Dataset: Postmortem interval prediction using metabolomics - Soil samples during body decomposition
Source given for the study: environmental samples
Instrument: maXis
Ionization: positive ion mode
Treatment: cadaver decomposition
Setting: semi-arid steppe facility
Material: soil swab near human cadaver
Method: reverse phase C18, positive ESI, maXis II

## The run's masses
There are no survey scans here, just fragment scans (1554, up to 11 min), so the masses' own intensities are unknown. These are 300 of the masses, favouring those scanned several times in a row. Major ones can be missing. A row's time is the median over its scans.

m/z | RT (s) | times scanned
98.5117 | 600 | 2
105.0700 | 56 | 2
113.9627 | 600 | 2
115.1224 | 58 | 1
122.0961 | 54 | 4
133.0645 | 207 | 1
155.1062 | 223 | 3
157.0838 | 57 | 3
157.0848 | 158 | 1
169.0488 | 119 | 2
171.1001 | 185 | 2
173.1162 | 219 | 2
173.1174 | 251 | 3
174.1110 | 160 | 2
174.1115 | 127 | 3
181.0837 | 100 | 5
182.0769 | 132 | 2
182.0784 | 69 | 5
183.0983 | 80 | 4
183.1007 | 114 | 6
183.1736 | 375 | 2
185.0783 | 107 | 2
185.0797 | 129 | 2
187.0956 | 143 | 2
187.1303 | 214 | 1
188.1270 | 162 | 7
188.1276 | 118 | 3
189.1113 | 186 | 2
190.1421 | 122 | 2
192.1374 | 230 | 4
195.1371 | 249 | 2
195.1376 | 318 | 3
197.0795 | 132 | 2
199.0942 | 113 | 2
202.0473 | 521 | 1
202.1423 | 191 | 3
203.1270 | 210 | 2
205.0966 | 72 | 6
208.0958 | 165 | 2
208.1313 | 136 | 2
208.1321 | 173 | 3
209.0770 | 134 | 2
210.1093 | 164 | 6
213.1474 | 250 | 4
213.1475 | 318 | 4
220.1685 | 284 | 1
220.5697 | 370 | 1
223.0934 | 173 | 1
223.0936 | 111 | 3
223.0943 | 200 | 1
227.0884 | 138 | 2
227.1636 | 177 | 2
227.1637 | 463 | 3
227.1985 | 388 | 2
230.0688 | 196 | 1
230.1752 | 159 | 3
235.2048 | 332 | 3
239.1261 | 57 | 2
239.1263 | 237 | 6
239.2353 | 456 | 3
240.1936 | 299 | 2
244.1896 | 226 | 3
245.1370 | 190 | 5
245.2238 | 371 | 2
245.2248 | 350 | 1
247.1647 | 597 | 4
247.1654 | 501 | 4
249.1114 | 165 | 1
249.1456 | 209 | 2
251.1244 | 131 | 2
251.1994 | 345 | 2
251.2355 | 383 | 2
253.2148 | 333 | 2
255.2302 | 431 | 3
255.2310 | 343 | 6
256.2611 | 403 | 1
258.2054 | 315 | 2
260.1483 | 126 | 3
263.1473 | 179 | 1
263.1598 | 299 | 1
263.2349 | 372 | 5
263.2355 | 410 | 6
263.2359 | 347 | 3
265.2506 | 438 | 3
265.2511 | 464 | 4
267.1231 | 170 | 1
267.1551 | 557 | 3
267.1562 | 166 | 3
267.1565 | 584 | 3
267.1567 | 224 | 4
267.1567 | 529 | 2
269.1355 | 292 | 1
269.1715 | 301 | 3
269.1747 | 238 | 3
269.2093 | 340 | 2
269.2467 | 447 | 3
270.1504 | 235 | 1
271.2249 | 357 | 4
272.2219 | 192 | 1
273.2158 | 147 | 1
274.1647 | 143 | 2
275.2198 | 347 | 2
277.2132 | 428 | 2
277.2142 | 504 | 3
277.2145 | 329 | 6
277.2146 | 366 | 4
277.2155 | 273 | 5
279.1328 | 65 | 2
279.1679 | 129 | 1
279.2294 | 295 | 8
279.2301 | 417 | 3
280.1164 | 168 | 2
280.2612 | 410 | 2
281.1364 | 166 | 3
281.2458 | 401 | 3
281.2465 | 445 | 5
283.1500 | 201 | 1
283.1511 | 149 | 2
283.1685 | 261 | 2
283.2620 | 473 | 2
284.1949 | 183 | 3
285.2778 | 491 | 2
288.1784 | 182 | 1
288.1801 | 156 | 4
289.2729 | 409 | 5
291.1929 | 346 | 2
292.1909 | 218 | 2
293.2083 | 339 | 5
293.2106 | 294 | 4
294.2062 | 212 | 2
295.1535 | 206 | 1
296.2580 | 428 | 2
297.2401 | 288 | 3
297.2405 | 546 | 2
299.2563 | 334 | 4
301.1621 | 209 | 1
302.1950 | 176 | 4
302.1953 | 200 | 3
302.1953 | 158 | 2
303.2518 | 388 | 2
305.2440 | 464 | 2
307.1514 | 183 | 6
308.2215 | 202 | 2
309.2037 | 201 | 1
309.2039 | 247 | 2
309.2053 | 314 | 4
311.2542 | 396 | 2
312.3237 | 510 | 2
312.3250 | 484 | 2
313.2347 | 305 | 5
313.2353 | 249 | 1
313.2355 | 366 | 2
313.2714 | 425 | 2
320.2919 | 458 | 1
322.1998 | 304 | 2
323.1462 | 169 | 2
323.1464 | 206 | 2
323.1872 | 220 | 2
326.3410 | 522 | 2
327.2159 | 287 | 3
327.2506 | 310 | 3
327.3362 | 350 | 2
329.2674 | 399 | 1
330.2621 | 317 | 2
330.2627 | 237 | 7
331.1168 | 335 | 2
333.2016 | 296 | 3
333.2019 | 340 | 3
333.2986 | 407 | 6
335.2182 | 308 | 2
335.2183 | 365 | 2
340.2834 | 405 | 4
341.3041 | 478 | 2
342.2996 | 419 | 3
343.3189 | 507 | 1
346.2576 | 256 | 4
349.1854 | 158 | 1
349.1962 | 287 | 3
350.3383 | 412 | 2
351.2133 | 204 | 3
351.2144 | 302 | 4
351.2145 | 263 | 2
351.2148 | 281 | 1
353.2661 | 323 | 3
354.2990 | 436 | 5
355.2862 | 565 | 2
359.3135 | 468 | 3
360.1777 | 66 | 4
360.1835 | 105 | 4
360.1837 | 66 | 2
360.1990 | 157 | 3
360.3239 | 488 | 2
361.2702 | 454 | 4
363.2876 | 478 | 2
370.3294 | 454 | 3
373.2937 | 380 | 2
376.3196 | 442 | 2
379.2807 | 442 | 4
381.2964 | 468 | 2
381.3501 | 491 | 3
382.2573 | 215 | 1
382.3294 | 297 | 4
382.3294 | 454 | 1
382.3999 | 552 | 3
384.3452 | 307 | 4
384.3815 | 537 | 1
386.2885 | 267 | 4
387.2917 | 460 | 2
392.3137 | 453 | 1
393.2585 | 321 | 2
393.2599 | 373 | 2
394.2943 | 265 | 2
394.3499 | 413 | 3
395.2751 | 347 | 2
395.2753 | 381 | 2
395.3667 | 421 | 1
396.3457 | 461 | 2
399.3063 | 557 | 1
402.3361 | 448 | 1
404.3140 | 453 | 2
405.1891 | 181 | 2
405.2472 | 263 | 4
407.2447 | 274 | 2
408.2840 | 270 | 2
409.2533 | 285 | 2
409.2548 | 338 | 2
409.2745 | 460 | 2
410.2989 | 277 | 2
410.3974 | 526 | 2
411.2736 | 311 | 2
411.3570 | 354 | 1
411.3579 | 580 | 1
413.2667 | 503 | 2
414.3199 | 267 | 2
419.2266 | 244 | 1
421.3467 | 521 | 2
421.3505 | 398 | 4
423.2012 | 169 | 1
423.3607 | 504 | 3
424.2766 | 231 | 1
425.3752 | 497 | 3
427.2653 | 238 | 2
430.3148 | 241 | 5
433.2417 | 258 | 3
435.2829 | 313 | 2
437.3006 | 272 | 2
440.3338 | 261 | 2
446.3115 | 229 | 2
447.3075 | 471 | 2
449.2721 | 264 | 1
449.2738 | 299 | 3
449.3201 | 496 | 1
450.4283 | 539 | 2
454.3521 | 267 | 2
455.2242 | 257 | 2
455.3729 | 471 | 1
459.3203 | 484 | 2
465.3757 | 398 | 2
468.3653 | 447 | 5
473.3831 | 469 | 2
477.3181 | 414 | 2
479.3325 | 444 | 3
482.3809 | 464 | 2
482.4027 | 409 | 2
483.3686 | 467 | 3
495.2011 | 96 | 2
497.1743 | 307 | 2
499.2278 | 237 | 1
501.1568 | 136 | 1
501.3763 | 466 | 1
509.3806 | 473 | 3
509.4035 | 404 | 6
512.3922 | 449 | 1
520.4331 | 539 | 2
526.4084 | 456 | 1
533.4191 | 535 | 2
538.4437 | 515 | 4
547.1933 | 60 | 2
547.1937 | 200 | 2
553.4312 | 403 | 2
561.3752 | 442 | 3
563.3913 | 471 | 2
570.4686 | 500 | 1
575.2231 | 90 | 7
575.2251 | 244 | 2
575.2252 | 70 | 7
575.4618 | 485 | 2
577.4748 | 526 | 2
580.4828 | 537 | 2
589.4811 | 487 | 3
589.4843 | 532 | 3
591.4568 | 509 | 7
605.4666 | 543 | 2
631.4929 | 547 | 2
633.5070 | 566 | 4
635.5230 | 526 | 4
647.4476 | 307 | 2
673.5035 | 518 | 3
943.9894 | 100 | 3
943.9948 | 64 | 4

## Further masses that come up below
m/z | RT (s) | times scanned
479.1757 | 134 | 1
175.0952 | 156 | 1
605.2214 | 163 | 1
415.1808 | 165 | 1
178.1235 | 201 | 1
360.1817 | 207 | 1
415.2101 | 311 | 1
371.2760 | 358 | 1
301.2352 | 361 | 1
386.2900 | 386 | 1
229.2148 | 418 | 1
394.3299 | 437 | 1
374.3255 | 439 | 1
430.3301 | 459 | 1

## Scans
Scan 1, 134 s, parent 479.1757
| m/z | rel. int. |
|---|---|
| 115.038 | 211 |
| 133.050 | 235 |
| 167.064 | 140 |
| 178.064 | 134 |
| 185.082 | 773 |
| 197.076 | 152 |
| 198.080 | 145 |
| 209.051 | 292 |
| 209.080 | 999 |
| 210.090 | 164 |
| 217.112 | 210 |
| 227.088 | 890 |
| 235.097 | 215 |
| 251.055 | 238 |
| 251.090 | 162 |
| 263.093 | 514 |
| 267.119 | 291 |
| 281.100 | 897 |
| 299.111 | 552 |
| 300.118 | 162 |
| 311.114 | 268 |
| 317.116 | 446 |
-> [M+H]+ of C20H30O13; a weak lead is Kelampayoside A, COc1cc(OC2OC(COC3OCC(O)(CO)C3O)C(O)C(O)C2O)cc(OC)c1OC or something close to it. Confidence 0.58.
Peak formulas, by exact mass:
  m/z 311.114 C15H19O7+ (C5H12O6 lost)
  m/z 299.111 C14H19O7+ (C6H12O6 lost)
  m/z 281.100 C14H17O6+ (C6H14O7 lost)
  m/z 263.093 C14H15O5+
  m/z 251.090 C13H15O5+
  m/z 251.055 C12H11O6+
  m/z 235.097 C13H15O4+
  m/z 227.088 C18H11+
  m/z 209.080 C11H13O4+
  m/z 185.082 C9H13O4+
  m/z 133.050 C5H9O4+
  m/z 115.038 C5H7O3+
Chance of each structure for C20H30O13 [M+H]+:
  Kelampayoside A, COc1cc(OC2OC(COC3OCC(O)(CO)C3O)C(O)C(O)C2O)cc(OC)c1OC, p=0.11
  COc1cc(OC2OC(COC3OCC(O)C(O)C3O)C(O)C(O)C2O)cc(OC)c1OC, p=0.07
  COc1cc(OC2OC(COC3OC(CO)C(O)C3O)C(O)C(O)C2O)cc(OC)c1OC, p=0.04
  something else, p=0.78

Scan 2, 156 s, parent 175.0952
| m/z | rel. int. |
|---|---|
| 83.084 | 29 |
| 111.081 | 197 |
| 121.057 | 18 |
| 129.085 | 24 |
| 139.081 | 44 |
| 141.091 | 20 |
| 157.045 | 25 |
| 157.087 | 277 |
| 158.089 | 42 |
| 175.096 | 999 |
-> Tentatively Suberic acid, O=C(O)CCCCCCC(=O)O (C8H14O4, [M+H]+). Confidence 0.59.
Peak formulas, by exact mass:
  m/z 175.096 C8H15O4+ precursor
  m/z 157.087 C8H13O3+ (H2O lost)
  m/z 111.081 C7H11O+ (CH2O2 + H2O lost)
  m/z 83.084 C6H11+ (C2H4O4 lost)
Chance of each structure for C8H14O4 [M+H]+:
  Suberic acid, O=C(O)CCCCCCC(=O)O, p=0.59
  something else, p=0.41

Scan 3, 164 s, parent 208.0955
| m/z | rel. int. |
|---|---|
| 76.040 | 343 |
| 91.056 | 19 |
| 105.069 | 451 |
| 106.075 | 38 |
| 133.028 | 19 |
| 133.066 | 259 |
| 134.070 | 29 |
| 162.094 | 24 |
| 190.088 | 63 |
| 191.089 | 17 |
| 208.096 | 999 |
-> Level 2: Phenylpropionylglycine | C11H13NO3 | [M+H]+ | C(CC(=O)NCC(=O)O)c1ccccc1. Compound class: Organic acids and derivatives > Carboxylic acids and derivatives.
Peak formulas, by exact mass:
  m/z 208.096 C11H14NO3+ precursor
  m/z 190.088 C11H12NO2+ (H2O lost)
  m/z 133.066 C9H9O+ (C2H5NO2 lost)
  m/z 105.069 C8H9+ (C3H5NO3 lost)
  m/z 76.040 C2H6NO2+ (C9H8O lost)

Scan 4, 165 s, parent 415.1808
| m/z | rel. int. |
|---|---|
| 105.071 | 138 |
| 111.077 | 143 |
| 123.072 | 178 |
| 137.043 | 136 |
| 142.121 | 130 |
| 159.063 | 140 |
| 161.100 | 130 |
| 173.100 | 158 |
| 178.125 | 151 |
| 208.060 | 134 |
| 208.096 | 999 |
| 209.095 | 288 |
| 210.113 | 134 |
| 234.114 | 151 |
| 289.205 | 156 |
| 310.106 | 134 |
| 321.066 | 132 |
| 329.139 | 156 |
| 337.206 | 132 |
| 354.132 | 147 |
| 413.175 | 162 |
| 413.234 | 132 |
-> Tentatively Phenylpropionylglycine, O=C(O)CNC(=O)CCc1ccccc1 (C11H13NO3, [2M+H]+). This ion alone may not settle the call. Confidence 0.50.
Peak formulas, by exact mass:
  m/z 354.132 C20H20NO5+ (C2H7NO lost)
  m/z 329.139 C19H21O5+ (C3H6N2O lost)
  m/z 310.106 C18H16NO4+ (C4H11NO2 lost)
  m/z 234.114 C13H16NO3+ (C9H11NO3 lost)
  m/z 210.113 C11H16NO3+
  m/z 209.095 C15H13O+
  m/z 208.096 C11H14NO3+
  m/z 208.060 C10H10NO4+
  m/z 159.063 C7H11O4+
  m/z 142.121 C8H16NO+
  m/z 137.043 C4H9O5+
  m/z 105.071 C8H9+

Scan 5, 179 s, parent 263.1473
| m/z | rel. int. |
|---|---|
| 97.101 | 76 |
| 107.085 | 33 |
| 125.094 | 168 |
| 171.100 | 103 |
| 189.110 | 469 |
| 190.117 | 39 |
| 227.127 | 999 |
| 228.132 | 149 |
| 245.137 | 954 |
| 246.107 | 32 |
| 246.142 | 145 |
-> A weak lead: MG 9:1;O2, C12H22O6, [M+H]+. Confidence 0.51.
Peak formulas, by exact mass:
  m/z 245.137 C12H21O5+ (H2O lost)
  m/z 227.127 C12H19O4+ (2 H2O lost)
  m/z 171.100 C9H15O3+ (C3H8O3 lost)
  m/z 125.094 C8H13O+ (C4H10O5 lost)
  m/z 97.101 C7H13+ (C5H10O6 lost)

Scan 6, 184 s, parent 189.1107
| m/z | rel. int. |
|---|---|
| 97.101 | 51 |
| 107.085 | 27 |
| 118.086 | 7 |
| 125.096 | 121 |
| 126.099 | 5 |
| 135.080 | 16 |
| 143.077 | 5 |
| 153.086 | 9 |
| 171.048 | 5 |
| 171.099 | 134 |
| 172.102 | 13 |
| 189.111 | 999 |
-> Level 2: Azelaic acid | C9H16O4 | [M+H]+ | O=C(O)CCCCCCCC(=O)O In shorthand, FA 9:1;O2. (Lipids and lipid-like molecules > Fatty Acyls).
Peak formulas, by exact mass:
  m/z 189.111 C9H17O4+ precursor
  m/z 171.099 C9H15O3+ (H2O lost)
  m/z 135.080 C9H11O+ (3 H2O lost)
  m/z 125.096 C8H13O+ (CH2O2 + H2O lost)
  m/z 107.085 C8H11+
  m/z 97.101 C7H13+ (C2H4O4 lost)

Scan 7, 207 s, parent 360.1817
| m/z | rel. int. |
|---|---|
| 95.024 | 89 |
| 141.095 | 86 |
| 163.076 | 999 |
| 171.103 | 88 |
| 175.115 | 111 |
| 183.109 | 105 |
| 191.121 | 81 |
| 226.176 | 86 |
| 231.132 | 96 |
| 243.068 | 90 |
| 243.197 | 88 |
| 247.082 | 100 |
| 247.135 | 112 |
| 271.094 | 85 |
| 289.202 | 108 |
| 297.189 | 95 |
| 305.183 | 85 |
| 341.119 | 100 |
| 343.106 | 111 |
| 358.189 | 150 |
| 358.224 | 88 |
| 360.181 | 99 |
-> [M+NH4]+ of C20H22O5; a weak lead is Di(propylene glycol) dibenzoate, CC(COCC(C)OC(=O)c1ccccc1)OC(=O)c1ccccc1 or something close to it. Confidence 0.62. Likely class: Benzene and substituted derivatives. A better scan would help confirm this.
Peak formulas, by exact mass:
  m/z 360.181 C20H26NO5+ precursor
  m/z 271.094 C16H15O4+ (C4H11NO lost)
  m/z 247.135 C15H19O3+ (C5H7NO2 lost)
  m/z 163.076 C10H11O2+ (C10H15NO3 lost)
Chance of each structure for C20H22O5 [M+NH4]+:
  Di(propylene glycol) dibenzoate, CC(COCC(C)OC(=O)c1ccccc1)OC(=O)c1ccccc1, p=0.25
  2-(2-benzoyloxypropoxy)propyl benzoate, CC(COC(=O)c1ccccc1)OCC(C)OC(=O)c1ccccc1, p=0.10
  3-(3-benzoyloxypropoxy)propyl benzoate, O=C(OCCCOCCCOC(=O)c1ccccc1)c1ccccc1, p=0.07
  2-(1-benzoyloxypropan-2-yloxy)propyl benzoate, CC(COC(=O)c1ccccc1)OC(C)COC(=O)c1ccccc1, p=0.06
  something else, p=0.52

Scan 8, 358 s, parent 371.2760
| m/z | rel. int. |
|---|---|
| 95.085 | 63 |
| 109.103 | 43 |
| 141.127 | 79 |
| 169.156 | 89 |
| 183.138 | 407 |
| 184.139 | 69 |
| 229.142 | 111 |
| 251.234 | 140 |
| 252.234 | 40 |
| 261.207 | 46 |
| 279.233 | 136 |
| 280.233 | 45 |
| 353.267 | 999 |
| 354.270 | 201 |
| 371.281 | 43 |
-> A weak lead: MG 18:2;O, C21H38O5, [M+H]+. Confidence 0.58.
Peak formulas, by exact mass:
  m/z 371.281 C21H39O5+ precursor
  m/z 353.267 C21H37O4+ (H2O lost)
  m/z 279.233 C18H31O2+ (C3H8O3 lost)
  m/z 261.207 C14H29O4+ (C7H10O lost)
  m/z 251.234 C17H31O+ (C4H8O4 lost)
  m/z 229.142 C12H21O4+ (C9H18O lost)
  m/z 183.138 C11H19O2+ (C10H20O3 lost)
  m/z 141.127 C9H17O+
  m/z 109.103 C8H13+
  m/z 95.085 C7H11+

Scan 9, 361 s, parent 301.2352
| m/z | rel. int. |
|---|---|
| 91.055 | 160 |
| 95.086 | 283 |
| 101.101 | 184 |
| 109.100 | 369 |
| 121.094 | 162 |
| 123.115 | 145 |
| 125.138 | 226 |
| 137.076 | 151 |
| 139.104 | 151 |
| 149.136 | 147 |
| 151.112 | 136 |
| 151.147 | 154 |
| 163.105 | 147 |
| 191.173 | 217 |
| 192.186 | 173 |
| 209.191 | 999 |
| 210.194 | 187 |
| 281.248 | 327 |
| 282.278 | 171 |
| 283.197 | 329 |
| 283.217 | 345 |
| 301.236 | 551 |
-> A weak lead: MG 14:1, C17H32O4, [M+H]+. Much of the strong signal is not assigned to this ion.

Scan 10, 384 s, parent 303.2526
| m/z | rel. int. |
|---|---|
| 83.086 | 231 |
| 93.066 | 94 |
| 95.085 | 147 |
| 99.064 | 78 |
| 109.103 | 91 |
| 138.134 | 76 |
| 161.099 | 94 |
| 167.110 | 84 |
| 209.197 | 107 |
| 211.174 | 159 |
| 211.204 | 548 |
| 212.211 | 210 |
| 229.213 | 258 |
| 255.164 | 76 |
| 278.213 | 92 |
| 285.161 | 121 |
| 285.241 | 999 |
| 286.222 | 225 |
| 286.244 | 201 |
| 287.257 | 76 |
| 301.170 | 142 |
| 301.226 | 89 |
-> Probably MG 14:0, C17H34O4, as [M+H]+. Confidence 0.75.
Peak formulas, by exact mass:
  m/z 285.241 C17H33O3+ (H2O lost)
  m/z 229.213 C14H29O2+ (C3H6O2 lost)
  m/z 211.204 C14H27O+ (C3H8O3 lost)
  m/z 95.085 C7H11+
  m/z 83.086 C6H11+

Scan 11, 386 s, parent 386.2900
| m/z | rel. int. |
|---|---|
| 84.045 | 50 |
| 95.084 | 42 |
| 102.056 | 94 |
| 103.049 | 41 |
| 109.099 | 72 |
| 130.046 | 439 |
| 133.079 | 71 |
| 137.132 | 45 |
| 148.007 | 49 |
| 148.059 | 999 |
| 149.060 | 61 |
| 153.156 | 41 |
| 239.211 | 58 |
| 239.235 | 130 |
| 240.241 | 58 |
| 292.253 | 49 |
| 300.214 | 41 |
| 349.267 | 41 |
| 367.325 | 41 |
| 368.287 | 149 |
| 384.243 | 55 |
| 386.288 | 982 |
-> [M+H]+ of C21H39NO5; a weak lead is N-Palmitoyl glutamic acid, CCCCCCCCCCCCCCCC(=O)NC(CCC(=O)O)C(=O)O or something close to it. Confidence 0.53. Likely class: Carboxylic acids and derivatives. A better scan would help confirm this.
Peak formulas, by exact mass:
  m/z 386.288 C21H40NO5+ precursor
  m/z 300.214 C16H30NO4+ (C5H10O lost)
  m/z 239.235 C16H31O+ (C5H9NO4 lost)
  m/z 148.059 C5H10NO4+
  m/z 137.132 C10H17+
  m/z 102.056 C4H8NO2+
  m/z 95.084 C7H11+
  m/z 84.045 C4H6NO+
Chance of each structure for C21H39NO5 [M+H]+:
  N-Palmitoyl glutamic acid, CCCCCCCCCCCCCCCC(=O)NC(CCC(=O)O)C(=O)O, p=0.28
  something else, p=0.72

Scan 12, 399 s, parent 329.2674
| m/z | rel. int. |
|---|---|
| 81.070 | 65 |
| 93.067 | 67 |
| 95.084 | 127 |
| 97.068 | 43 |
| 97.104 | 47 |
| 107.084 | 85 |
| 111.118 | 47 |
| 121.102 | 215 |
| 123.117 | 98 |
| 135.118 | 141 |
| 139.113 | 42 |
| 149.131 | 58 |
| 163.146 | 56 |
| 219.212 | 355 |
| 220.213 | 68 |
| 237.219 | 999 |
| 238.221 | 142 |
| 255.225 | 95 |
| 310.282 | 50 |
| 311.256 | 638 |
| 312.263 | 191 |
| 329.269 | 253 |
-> Probably MG 16:1, C19H36O4, as [M+H]+. Confidence 0.76.
Peak formulas, by exact mass:
  m/z 311.256 C19H35O3+ (H2O lost)
  m/z 237.219 C16H29O+ (C3H8O3 lost)
  m/z 219.212 C16H27+
  m/z 163.146 C12H19+
  m/z 149.131 C11H17+
  m/z 139.113 C9H15O+ (C10H22O3 lost)
  m/z 135.118 C10H15+
  m/z 123.117 C9H15+
  m/z 121.102 C9H13+
  m/z 111.118 C8H15+
  m/z 107.084 C8H11+
  m/z 95.084 C7H11+
  m/z 81.070 C6H9+

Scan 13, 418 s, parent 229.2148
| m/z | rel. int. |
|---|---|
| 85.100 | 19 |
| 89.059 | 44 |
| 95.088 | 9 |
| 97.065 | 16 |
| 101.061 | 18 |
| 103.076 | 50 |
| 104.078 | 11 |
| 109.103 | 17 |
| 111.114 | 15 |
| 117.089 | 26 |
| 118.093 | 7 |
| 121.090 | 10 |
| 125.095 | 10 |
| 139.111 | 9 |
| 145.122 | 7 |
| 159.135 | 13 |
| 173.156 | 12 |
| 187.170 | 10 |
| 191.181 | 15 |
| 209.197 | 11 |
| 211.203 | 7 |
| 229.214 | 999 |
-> Probably FA 14:0, C14H28O2, as [M+H]+. Confidence 0.76.
Peak formulas, by exact mass:
  m/z 229.214 C14H29O2+ precursor
  m/z 211.203 C14H27O+ (H2O lost)
  m/z 187.170 C11H23O2+ (C3H6 lost)
  m/z 145.122 C8H17O2+ (C6H12 lost)
  m/z 125.095 C8H13O+
  m/z 117.089 C6H13O2+ (C8H16 lost)
  m/z 109.103 C8H13+
  m/z 103.076 C5H11O2+ (C9H18 lost)
  m/z 101.061 C5H9O2+ (C9H20 lost)
  m/z 97.065 C6H9O+
  m/z 85.100 C6H13+ (C8H16O2 lost)

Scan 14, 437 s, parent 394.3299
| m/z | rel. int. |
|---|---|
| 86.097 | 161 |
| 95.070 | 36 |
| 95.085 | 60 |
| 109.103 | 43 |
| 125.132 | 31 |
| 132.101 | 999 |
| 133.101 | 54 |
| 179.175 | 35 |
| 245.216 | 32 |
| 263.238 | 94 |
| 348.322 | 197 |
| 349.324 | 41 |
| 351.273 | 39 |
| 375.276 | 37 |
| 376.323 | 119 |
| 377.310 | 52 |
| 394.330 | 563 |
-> A weak lead: FA 18:2 amide of leucine, C24H43NO3, [M+H]+. Confidence 0.62.
Peak formulas, by exact mass:
  m/z 394.330 C24H44NO3+ precursor
  m/z 376.323 C24H42NO2+ (H2O lost)
  m/z 348.322 C23H42NO+ (CH2O2 lost)
  m/z 263.238 C18H31O+ (C6H13NO2 lost)
  m/z 133.101 C10H13+
  m/z 132.101 C6H14NO2+
  m/z 95.085 C7H11+
  m/z 86.097 C5H12N+

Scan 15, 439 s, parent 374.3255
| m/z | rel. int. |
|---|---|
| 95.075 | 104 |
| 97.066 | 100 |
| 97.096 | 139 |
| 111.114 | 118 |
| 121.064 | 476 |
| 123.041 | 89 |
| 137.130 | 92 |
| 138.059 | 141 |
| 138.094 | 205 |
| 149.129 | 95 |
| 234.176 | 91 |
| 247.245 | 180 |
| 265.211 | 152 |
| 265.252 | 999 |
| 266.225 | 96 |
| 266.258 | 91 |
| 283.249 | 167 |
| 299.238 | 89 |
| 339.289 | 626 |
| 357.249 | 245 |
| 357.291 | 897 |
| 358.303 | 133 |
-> A weak lead: MG 18:1, C21H40O4, [M+NH4]+. Confidence 0.58.
Peak formulas, by exact mass:
  m/z 339.289 C21H39O3+ (H2O + NH3 lost)
  m/z 265.252 C18H33O+
  m/z 121.064 C8H9O+
  m/z 97.066 C6H9O+

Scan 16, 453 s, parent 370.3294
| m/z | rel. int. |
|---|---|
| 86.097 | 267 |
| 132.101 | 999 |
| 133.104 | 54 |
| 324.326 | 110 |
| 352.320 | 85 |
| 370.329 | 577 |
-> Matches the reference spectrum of Leu-C16:0. Formula C22H43NO3, ion [M+H]+, structure CCCCCCCCCCCCCCCC(=O)NC(CC(C)C)C(=O)O. Chain isomers are possible.
Peak formulas, by exact mass:
  m/z 370.329 C22H44NO3+ precursor
  m/z 352.320 C22H42NO2+ (H2O lost)
  m/z 324.326 C21H42NO+ (CH2O2 lost)
  m/z 132.101 C6H14NO2+
  m/z 86.097 C5H12N+

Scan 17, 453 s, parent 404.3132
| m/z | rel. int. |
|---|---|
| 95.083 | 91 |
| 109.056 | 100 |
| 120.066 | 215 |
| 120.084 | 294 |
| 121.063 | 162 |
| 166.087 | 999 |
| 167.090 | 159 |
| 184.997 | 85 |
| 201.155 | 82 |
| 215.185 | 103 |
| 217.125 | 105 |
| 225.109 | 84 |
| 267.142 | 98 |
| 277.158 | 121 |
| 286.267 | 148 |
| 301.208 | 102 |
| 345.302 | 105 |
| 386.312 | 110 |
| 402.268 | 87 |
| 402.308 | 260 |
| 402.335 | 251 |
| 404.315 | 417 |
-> [M+H]+ of C25H41NO3; a weak lead is Phe-C16:0, CCCCCCCCCCCCCCCC(=O)NC(Cc1ccccc1)C(=O)O or something close to it. Confidence 0.58. Likely class: Carboxylic acids and derivatives.
Peak formulas, by exact mass:
  m/z 404.315 C25H42NO3+ precursor
  m/z 217.125 C14H17O2+ (C11H25NO lost)
  m/z 166.087 C9H12NO2+
  m/z 121.063 C8H9O+
  m/z 120.066 C4H10NO3+
Chance of each structure for C25H41NO3 [M+H]+:
  Phe-C16:0, CCCCCCCCCCCCCCCC(=O)NC(Cc1ccccc1)C(=O)O, p=0.41
  something else, p=0.59

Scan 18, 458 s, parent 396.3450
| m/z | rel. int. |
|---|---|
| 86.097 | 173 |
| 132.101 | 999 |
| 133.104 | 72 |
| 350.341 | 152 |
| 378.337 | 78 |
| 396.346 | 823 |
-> Level 3: C24H45NO3 | [M+H]+ | FA 18:1 amide of leucine or isomer. The isomer FA 18:1 amide of isoleucine fits about as well. Compound class: N-acyl amide.
Peak formulas, by exact mass:
  m/z 396.346 C24H46NO3+ precursor
  m/z 378.337 C24H44NO2+ (H2O lost)
  m/z 350.341 C23H44NO+ (CH2O2 lost)
  m/z 132.101 C6H14NO2+
  m/z 86.097 C5H12N+

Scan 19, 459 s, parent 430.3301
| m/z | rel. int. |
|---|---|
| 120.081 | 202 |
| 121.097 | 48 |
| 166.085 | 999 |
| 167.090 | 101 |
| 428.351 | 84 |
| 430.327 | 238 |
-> A weak lead: FA 18:1 amide of phenylalanine, C27H43NO3, [M+H]+. Confidence 0.55.
Peak formulas, by exact mass:
  m/z 430.327 C27H44NO3+ precursor
  m/z 166.085 C9H12NO2+
  m/z 120.081 C8H10N+

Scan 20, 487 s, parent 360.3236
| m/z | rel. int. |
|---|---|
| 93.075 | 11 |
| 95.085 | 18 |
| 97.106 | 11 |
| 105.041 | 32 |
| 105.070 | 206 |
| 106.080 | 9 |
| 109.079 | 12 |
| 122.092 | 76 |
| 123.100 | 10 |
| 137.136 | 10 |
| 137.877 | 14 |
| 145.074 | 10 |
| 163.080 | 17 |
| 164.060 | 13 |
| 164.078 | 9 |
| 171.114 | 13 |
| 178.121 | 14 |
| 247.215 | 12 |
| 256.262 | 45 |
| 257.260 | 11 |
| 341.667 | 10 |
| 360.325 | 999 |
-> [M+H]+ of C24H41NO; a weak lead is C16 0 N-Acyl 2-phenylethylamine, CCCCCCCCCCCCCCCC(=O)NCCc1ccccc1 or something close to it. Confidence 0.61. Likely class: Fatty Acyls.
Peak formulas, by exact mass:
  m/z 360.325 C24H42NO+ precursor
  m/z 256.262 C16H34NO+ (C8H8 lost)
  m/z 178.121 C11H16NO+ (C13H26 lost)
  m/z 105.070 C8H9+
  m/z 95.085 C7H11+
Chance of each structure for C24H41NO [M+H]+:
  C16 0 N-Acyl 2-phenylethylamine, CCCCCCCCCCCCCCCC(=O)NCCc1ccccc1, p=0.43
  N-[(4-methylphenyl)methyl]hexadecanamide, CCCCCCCCCCCCCCCC(=O)NCc1ccc(C)cc1, p=0.04
  something else, p=0.53

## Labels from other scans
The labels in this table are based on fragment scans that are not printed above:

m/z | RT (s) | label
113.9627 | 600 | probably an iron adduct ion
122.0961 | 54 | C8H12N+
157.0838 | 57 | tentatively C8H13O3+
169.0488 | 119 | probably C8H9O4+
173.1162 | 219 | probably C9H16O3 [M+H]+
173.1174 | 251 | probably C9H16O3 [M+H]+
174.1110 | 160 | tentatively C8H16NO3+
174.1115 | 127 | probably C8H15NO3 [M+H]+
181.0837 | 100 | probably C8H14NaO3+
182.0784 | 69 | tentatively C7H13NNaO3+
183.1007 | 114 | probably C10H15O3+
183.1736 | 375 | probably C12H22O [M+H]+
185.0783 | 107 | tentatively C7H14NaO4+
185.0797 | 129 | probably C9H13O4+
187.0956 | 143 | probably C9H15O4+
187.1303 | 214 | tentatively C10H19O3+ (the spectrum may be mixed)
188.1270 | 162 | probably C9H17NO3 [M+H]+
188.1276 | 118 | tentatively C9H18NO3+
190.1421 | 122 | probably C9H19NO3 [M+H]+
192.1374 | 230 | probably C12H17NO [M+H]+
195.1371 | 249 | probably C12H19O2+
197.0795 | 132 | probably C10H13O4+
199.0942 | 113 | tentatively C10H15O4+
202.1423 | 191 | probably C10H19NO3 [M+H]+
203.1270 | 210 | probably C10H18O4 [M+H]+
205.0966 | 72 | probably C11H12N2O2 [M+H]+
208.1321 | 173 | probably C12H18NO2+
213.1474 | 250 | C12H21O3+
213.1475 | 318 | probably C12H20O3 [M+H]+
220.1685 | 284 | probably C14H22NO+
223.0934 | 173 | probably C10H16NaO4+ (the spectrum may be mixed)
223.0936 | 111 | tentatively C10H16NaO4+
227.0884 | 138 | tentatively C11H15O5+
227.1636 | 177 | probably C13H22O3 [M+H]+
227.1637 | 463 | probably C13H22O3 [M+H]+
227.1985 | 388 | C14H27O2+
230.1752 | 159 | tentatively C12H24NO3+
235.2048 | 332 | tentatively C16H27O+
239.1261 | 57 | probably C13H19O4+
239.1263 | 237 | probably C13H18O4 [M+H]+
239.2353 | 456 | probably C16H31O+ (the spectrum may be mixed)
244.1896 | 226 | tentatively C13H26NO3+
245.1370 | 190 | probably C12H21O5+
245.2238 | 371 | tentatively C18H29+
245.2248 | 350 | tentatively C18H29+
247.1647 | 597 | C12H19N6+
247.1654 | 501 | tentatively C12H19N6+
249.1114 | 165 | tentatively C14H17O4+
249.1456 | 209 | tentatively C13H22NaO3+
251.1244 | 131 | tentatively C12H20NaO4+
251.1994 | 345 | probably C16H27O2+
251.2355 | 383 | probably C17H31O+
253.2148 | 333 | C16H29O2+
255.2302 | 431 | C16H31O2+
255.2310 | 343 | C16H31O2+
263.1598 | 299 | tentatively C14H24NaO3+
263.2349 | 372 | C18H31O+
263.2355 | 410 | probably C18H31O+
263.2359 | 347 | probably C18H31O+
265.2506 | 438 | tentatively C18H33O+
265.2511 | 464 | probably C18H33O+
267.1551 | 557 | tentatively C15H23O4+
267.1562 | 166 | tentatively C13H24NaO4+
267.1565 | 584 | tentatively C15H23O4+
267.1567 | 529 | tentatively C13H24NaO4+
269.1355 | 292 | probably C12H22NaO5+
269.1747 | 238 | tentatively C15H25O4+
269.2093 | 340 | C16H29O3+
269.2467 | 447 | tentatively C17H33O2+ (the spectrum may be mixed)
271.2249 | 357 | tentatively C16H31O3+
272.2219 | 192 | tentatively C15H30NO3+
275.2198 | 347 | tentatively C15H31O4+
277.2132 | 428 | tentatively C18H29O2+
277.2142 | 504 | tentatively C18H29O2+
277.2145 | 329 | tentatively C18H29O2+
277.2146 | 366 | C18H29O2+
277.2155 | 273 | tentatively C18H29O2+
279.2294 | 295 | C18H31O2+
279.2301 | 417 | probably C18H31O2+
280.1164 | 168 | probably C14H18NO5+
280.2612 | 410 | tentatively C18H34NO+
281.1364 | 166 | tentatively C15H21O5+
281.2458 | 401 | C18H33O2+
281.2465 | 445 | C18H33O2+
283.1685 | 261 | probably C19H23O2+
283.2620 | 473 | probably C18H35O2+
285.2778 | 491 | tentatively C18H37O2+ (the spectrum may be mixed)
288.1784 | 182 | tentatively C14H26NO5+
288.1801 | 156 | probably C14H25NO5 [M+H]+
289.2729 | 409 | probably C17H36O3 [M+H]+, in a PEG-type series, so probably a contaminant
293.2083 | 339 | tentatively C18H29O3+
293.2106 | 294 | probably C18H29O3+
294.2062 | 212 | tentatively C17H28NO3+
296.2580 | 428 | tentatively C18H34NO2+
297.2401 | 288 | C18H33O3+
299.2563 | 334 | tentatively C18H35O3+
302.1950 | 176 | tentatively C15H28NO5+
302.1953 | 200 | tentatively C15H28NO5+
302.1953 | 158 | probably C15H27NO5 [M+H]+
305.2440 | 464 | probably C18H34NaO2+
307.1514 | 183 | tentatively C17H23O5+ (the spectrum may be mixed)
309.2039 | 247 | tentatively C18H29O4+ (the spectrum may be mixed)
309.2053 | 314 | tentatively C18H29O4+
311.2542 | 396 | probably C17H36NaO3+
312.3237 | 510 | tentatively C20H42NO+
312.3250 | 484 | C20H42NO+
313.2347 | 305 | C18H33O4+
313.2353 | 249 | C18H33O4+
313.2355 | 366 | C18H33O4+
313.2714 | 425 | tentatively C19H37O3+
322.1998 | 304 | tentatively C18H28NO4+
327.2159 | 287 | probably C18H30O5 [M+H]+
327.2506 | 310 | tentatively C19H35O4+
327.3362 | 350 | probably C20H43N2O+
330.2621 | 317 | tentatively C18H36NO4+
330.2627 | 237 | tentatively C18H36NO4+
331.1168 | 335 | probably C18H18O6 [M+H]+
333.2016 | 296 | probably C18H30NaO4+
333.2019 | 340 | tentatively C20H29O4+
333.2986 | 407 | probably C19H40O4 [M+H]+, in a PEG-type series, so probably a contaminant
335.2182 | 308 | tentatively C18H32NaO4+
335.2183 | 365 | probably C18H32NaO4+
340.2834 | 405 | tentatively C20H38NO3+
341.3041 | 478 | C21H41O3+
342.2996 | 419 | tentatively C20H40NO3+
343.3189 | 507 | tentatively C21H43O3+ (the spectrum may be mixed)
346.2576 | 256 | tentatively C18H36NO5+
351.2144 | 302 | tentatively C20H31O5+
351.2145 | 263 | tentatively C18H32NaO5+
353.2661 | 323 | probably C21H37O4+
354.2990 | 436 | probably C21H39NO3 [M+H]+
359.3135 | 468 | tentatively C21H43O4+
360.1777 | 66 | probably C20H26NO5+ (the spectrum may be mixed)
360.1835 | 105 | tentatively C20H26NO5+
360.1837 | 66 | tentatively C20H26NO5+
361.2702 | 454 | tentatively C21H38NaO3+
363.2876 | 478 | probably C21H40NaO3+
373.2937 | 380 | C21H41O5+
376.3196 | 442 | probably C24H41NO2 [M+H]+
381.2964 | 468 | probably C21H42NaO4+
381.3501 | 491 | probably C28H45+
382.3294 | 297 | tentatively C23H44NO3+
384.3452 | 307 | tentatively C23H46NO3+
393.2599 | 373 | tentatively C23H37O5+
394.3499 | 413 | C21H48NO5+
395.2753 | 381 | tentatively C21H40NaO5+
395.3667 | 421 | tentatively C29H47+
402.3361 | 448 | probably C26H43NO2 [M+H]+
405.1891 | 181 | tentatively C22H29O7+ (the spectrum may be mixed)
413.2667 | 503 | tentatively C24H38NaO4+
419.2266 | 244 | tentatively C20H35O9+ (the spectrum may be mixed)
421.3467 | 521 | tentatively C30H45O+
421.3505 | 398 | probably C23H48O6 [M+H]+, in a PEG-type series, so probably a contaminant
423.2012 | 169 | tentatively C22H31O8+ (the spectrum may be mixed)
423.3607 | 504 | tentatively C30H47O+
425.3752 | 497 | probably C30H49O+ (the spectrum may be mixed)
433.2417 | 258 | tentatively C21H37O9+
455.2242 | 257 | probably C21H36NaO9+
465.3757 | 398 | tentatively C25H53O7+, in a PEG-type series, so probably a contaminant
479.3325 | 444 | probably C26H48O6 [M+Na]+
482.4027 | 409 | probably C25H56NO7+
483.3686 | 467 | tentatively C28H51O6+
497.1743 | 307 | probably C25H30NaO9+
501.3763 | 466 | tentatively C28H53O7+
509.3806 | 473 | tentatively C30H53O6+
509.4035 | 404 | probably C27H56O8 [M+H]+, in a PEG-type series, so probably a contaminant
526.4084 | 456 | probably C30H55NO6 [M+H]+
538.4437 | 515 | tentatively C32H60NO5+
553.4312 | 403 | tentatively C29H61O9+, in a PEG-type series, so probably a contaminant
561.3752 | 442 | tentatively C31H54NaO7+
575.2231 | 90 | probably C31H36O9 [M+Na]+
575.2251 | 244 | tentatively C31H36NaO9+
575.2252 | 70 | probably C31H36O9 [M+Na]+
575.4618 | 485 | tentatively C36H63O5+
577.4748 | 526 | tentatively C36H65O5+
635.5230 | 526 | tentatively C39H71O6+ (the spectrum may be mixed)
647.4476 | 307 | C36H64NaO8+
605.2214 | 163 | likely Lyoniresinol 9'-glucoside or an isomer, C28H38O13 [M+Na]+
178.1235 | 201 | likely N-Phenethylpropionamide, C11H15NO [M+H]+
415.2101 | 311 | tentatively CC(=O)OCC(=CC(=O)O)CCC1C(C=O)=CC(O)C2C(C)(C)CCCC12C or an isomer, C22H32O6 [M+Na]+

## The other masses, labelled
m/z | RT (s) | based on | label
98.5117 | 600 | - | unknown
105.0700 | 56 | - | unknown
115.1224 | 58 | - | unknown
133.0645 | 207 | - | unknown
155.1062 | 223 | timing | probably [M+H-H2O]+ of the molecule that gives 173.1162 (C9H16O3)
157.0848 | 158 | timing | probably [M+H-H2O]+ of the molecule that gives 175.0952 (tentatively Suberic acid)
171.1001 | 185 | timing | probably [M+H-H2O]+ of the molecule that gives 189.1113 (putatively Azelaic acid)
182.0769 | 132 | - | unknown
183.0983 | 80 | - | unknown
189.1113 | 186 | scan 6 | putatively Azelaic acid, C9H16O4 [M+H]+
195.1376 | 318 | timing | probably [M+H-H2O]+ of the molecule that gives 213.1475 (C12H20O3)
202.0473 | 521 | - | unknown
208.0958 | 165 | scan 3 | putatively Phenylpropionylglycine, C11H13NO3 [M+H]+
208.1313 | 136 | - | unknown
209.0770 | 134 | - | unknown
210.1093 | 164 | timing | probably [M+Na]+ of the molecule that gives 188.1270 (C9H17NO3)
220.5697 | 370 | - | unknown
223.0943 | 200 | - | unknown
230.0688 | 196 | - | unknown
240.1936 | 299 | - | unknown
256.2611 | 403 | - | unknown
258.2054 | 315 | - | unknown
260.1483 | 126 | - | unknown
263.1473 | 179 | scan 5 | tentatively MG 9:1;O2, C12H22O6 [M+H]+
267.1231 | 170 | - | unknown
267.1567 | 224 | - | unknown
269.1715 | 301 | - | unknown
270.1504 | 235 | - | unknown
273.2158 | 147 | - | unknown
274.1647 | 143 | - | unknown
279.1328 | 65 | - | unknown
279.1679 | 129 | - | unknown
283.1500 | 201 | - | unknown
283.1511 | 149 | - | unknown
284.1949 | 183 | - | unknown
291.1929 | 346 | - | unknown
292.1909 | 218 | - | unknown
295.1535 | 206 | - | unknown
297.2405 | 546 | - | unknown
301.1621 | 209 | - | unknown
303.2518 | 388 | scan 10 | likely MG 14:0, C17H34O4 [M+H]+
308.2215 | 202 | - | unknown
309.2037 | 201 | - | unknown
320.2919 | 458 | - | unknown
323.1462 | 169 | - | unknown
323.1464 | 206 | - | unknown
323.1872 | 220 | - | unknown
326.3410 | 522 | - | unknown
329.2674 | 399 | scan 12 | likely MG 16:1, C19H36O4 [M+H]+
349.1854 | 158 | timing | probably [2M+H]+ of the molecule that gives 175.0952 (tentatively Suberic acid)
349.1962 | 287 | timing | probably [M+Na]+ of the molecule that gives 327.2159 (C18H30O5)
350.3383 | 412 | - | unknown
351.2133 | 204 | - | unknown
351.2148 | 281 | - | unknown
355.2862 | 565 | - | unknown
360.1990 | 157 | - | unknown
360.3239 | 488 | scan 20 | tentatively C16 0 N-Acyl 2-phenylethylamine or an isomer, C24H41NO [M+H]+
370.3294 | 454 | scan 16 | putatively Leu-C16:0 or an isomer, C22H43NO3 [M+H]+
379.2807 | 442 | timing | probably [M+Na]+ of the molecule that gives 374.3255 (tentatively MG 18:1)
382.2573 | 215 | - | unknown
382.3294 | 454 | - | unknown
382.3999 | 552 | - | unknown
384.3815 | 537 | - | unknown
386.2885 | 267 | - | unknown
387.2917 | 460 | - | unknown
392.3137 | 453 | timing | probably [M+Na]+ of the molecule that gives 370.3294 (putatively Leu-C16:0 or an isomer)
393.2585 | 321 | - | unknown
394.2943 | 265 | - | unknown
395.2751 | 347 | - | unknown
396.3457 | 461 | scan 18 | tentatively FA 18:1 amide of leucine or an isomer, C24H45NO3 [M+H]+
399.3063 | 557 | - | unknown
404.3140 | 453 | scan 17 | tentatively Phe-C16:0 or an isomer, C25H41NO3 [M+H]+
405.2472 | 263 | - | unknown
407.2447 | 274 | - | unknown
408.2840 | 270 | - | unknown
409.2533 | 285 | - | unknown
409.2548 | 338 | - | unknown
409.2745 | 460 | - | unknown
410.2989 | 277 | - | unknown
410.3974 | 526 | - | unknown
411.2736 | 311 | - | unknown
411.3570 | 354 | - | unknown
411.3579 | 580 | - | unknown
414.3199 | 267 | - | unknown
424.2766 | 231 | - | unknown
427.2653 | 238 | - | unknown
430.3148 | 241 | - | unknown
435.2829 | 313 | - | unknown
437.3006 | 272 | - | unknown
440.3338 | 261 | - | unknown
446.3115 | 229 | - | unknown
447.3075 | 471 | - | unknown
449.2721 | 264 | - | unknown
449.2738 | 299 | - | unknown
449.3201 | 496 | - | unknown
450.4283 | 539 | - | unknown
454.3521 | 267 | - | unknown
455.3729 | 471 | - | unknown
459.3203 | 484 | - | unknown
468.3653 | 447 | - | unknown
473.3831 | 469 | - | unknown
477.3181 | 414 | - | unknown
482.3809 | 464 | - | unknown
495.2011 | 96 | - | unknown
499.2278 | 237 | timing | probably [2M+Na]+ of the molecule that gives 239.1263 (C13H18O4)
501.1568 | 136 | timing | probably [M+Na]+ of the molecule that gives 479.1757 (tentatively Kelampayoside A or an isomer)
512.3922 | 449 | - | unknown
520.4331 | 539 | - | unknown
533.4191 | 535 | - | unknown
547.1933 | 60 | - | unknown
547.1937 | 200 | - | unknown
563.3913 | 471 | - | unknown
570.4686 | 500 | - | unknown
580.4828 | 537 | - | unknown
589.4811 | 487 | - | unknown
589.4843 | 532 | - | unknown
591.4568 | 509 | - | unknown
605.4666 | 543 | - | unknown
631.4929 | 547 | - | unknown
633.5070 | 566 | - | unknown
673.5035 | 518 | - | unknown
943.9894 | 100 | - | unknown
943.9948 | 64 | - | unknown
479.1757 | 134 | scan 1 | tentatively Kelampayoside A or an isomer, C20H30O13 [M+H]+
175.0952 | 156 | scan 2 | tentatively Suberic acid, C8H14O4 [M+H]+
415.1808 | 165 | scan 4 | tentatively Phenylpropionylglycine, C11H13NO3 [2M+H]+
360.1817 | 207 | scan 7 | tentatively Di(propylene glycol) dibenzoate or an isomer, C20H22O5 [M+NH4]+, usually a lab contaminant
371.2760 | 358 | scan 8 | tentatively MG 18:2;O, C21H38O5 [M+H]+
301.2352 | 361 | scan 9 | tentatively MG 14:1, C17H32O4 [M+H]+ (the spectrum may be mixed)
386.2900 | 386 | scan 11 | tentatively N-Palmitoyl glutamic acid or an isomer, C21H39NO5 [M+H]+
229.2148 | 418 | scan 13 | likely FA 14:0, C14H28O2 [M+H]+
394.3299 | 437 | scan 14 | tentatively FA 18:2 amide of leucine, C24H43NO3 [M+H]+
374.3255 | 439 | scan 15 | tentatively MG 18:1, C21H40O4 [M+NH4]+
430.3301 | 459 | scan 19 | tentatively FA 18:1 amide of phenylalanine, C27H43NO3 [M+H]+

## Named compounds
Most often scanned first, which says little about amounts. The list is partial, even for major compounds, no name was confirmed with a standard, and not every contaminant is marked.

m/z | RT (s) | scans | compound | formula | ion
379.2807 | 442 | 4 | tentatively MG 18:1 | C21H40O4 | probably [M+Na]+
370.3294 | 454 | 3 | putatively Leu-C16:0 or an isomer | C22H43NO3 | [M+H]+
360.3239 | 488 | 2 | tentatively C16 0 N-Acyl 2-phenylethylamine or an isomer | C24H41NO | [M+H]+
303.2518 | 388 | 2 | likely MG 14:0 | C17H34O4 | [M+H]+
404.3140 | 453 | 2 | tentatively Phe-C16:0 or an isomer | C25H41NO3 | [M+H]+
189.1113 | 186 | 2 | putatively Azelaic acid | C9H16O4 | [M+H]+
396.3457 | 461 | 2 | tentatively FA 18:1 amide of leucine or an isomer | C24H45NO3 | [M+H]+
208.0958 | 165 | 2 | putatively Phenylpropionylglycine | C11H13NO3 | [M+H]+
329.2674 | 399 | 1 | likely MG 16:1 | C19H36O4 | [M+H]+
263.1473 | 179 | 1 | tentatively MG 9:1;O2 | C12H22O6 | [M+H]+
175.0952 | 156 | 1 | tentatively Suberic acid | C8H14O4 | [M+H]+
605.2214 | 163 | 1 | likely Lyoniresinol 9'-glucoside or an isomer | C28H38O13 | [M+Na]+
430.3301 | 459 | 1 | tentatively FA 18:1 amide of phenylalanine | C27H43NO3 | [M+H]+
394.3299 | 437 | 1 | tentatively FA 18:2 amide of leucine | C24H43NO3 | [M+H]+
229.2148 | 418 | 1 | likely FA 14:0 | C14H28O2 | [M+H]+
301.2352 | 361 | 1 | tentatively MG 14:1 (the spectrum may be mixed) | C17H32O4 | [M+H]+
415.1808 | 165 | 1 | tentatively Phenylpropionylglycine | C11H13NO3 | [2M+H]+
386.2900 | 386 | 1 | tentatively N-Palmitoyl glutamic acid or an isomer | C21H39NO5 | [M+H]+
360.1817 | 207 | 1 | tentatively Di(propylene glycol) dibenzoate or an isomer, usually a lab contaminant | C20H22O5 | [M+NH4]+
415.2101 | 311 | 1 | tentatively CC(=O)OCC(=CC(=O)O)CCC1C(C=O)=CC(O)C2C(C)(C)CCCC12C or an isomer | C22H32O6 | [M+Na]+
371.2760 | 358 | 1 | tentatively MG 18:2;O | C21H38O5 | [M+H]+
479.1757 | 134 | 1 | tentatively Kelampayoside A or an isomer | C20H30O13 | [M+H]+
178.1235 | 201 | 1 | likely N-Phenethylpropionamide | C11H15NO | [M+H]+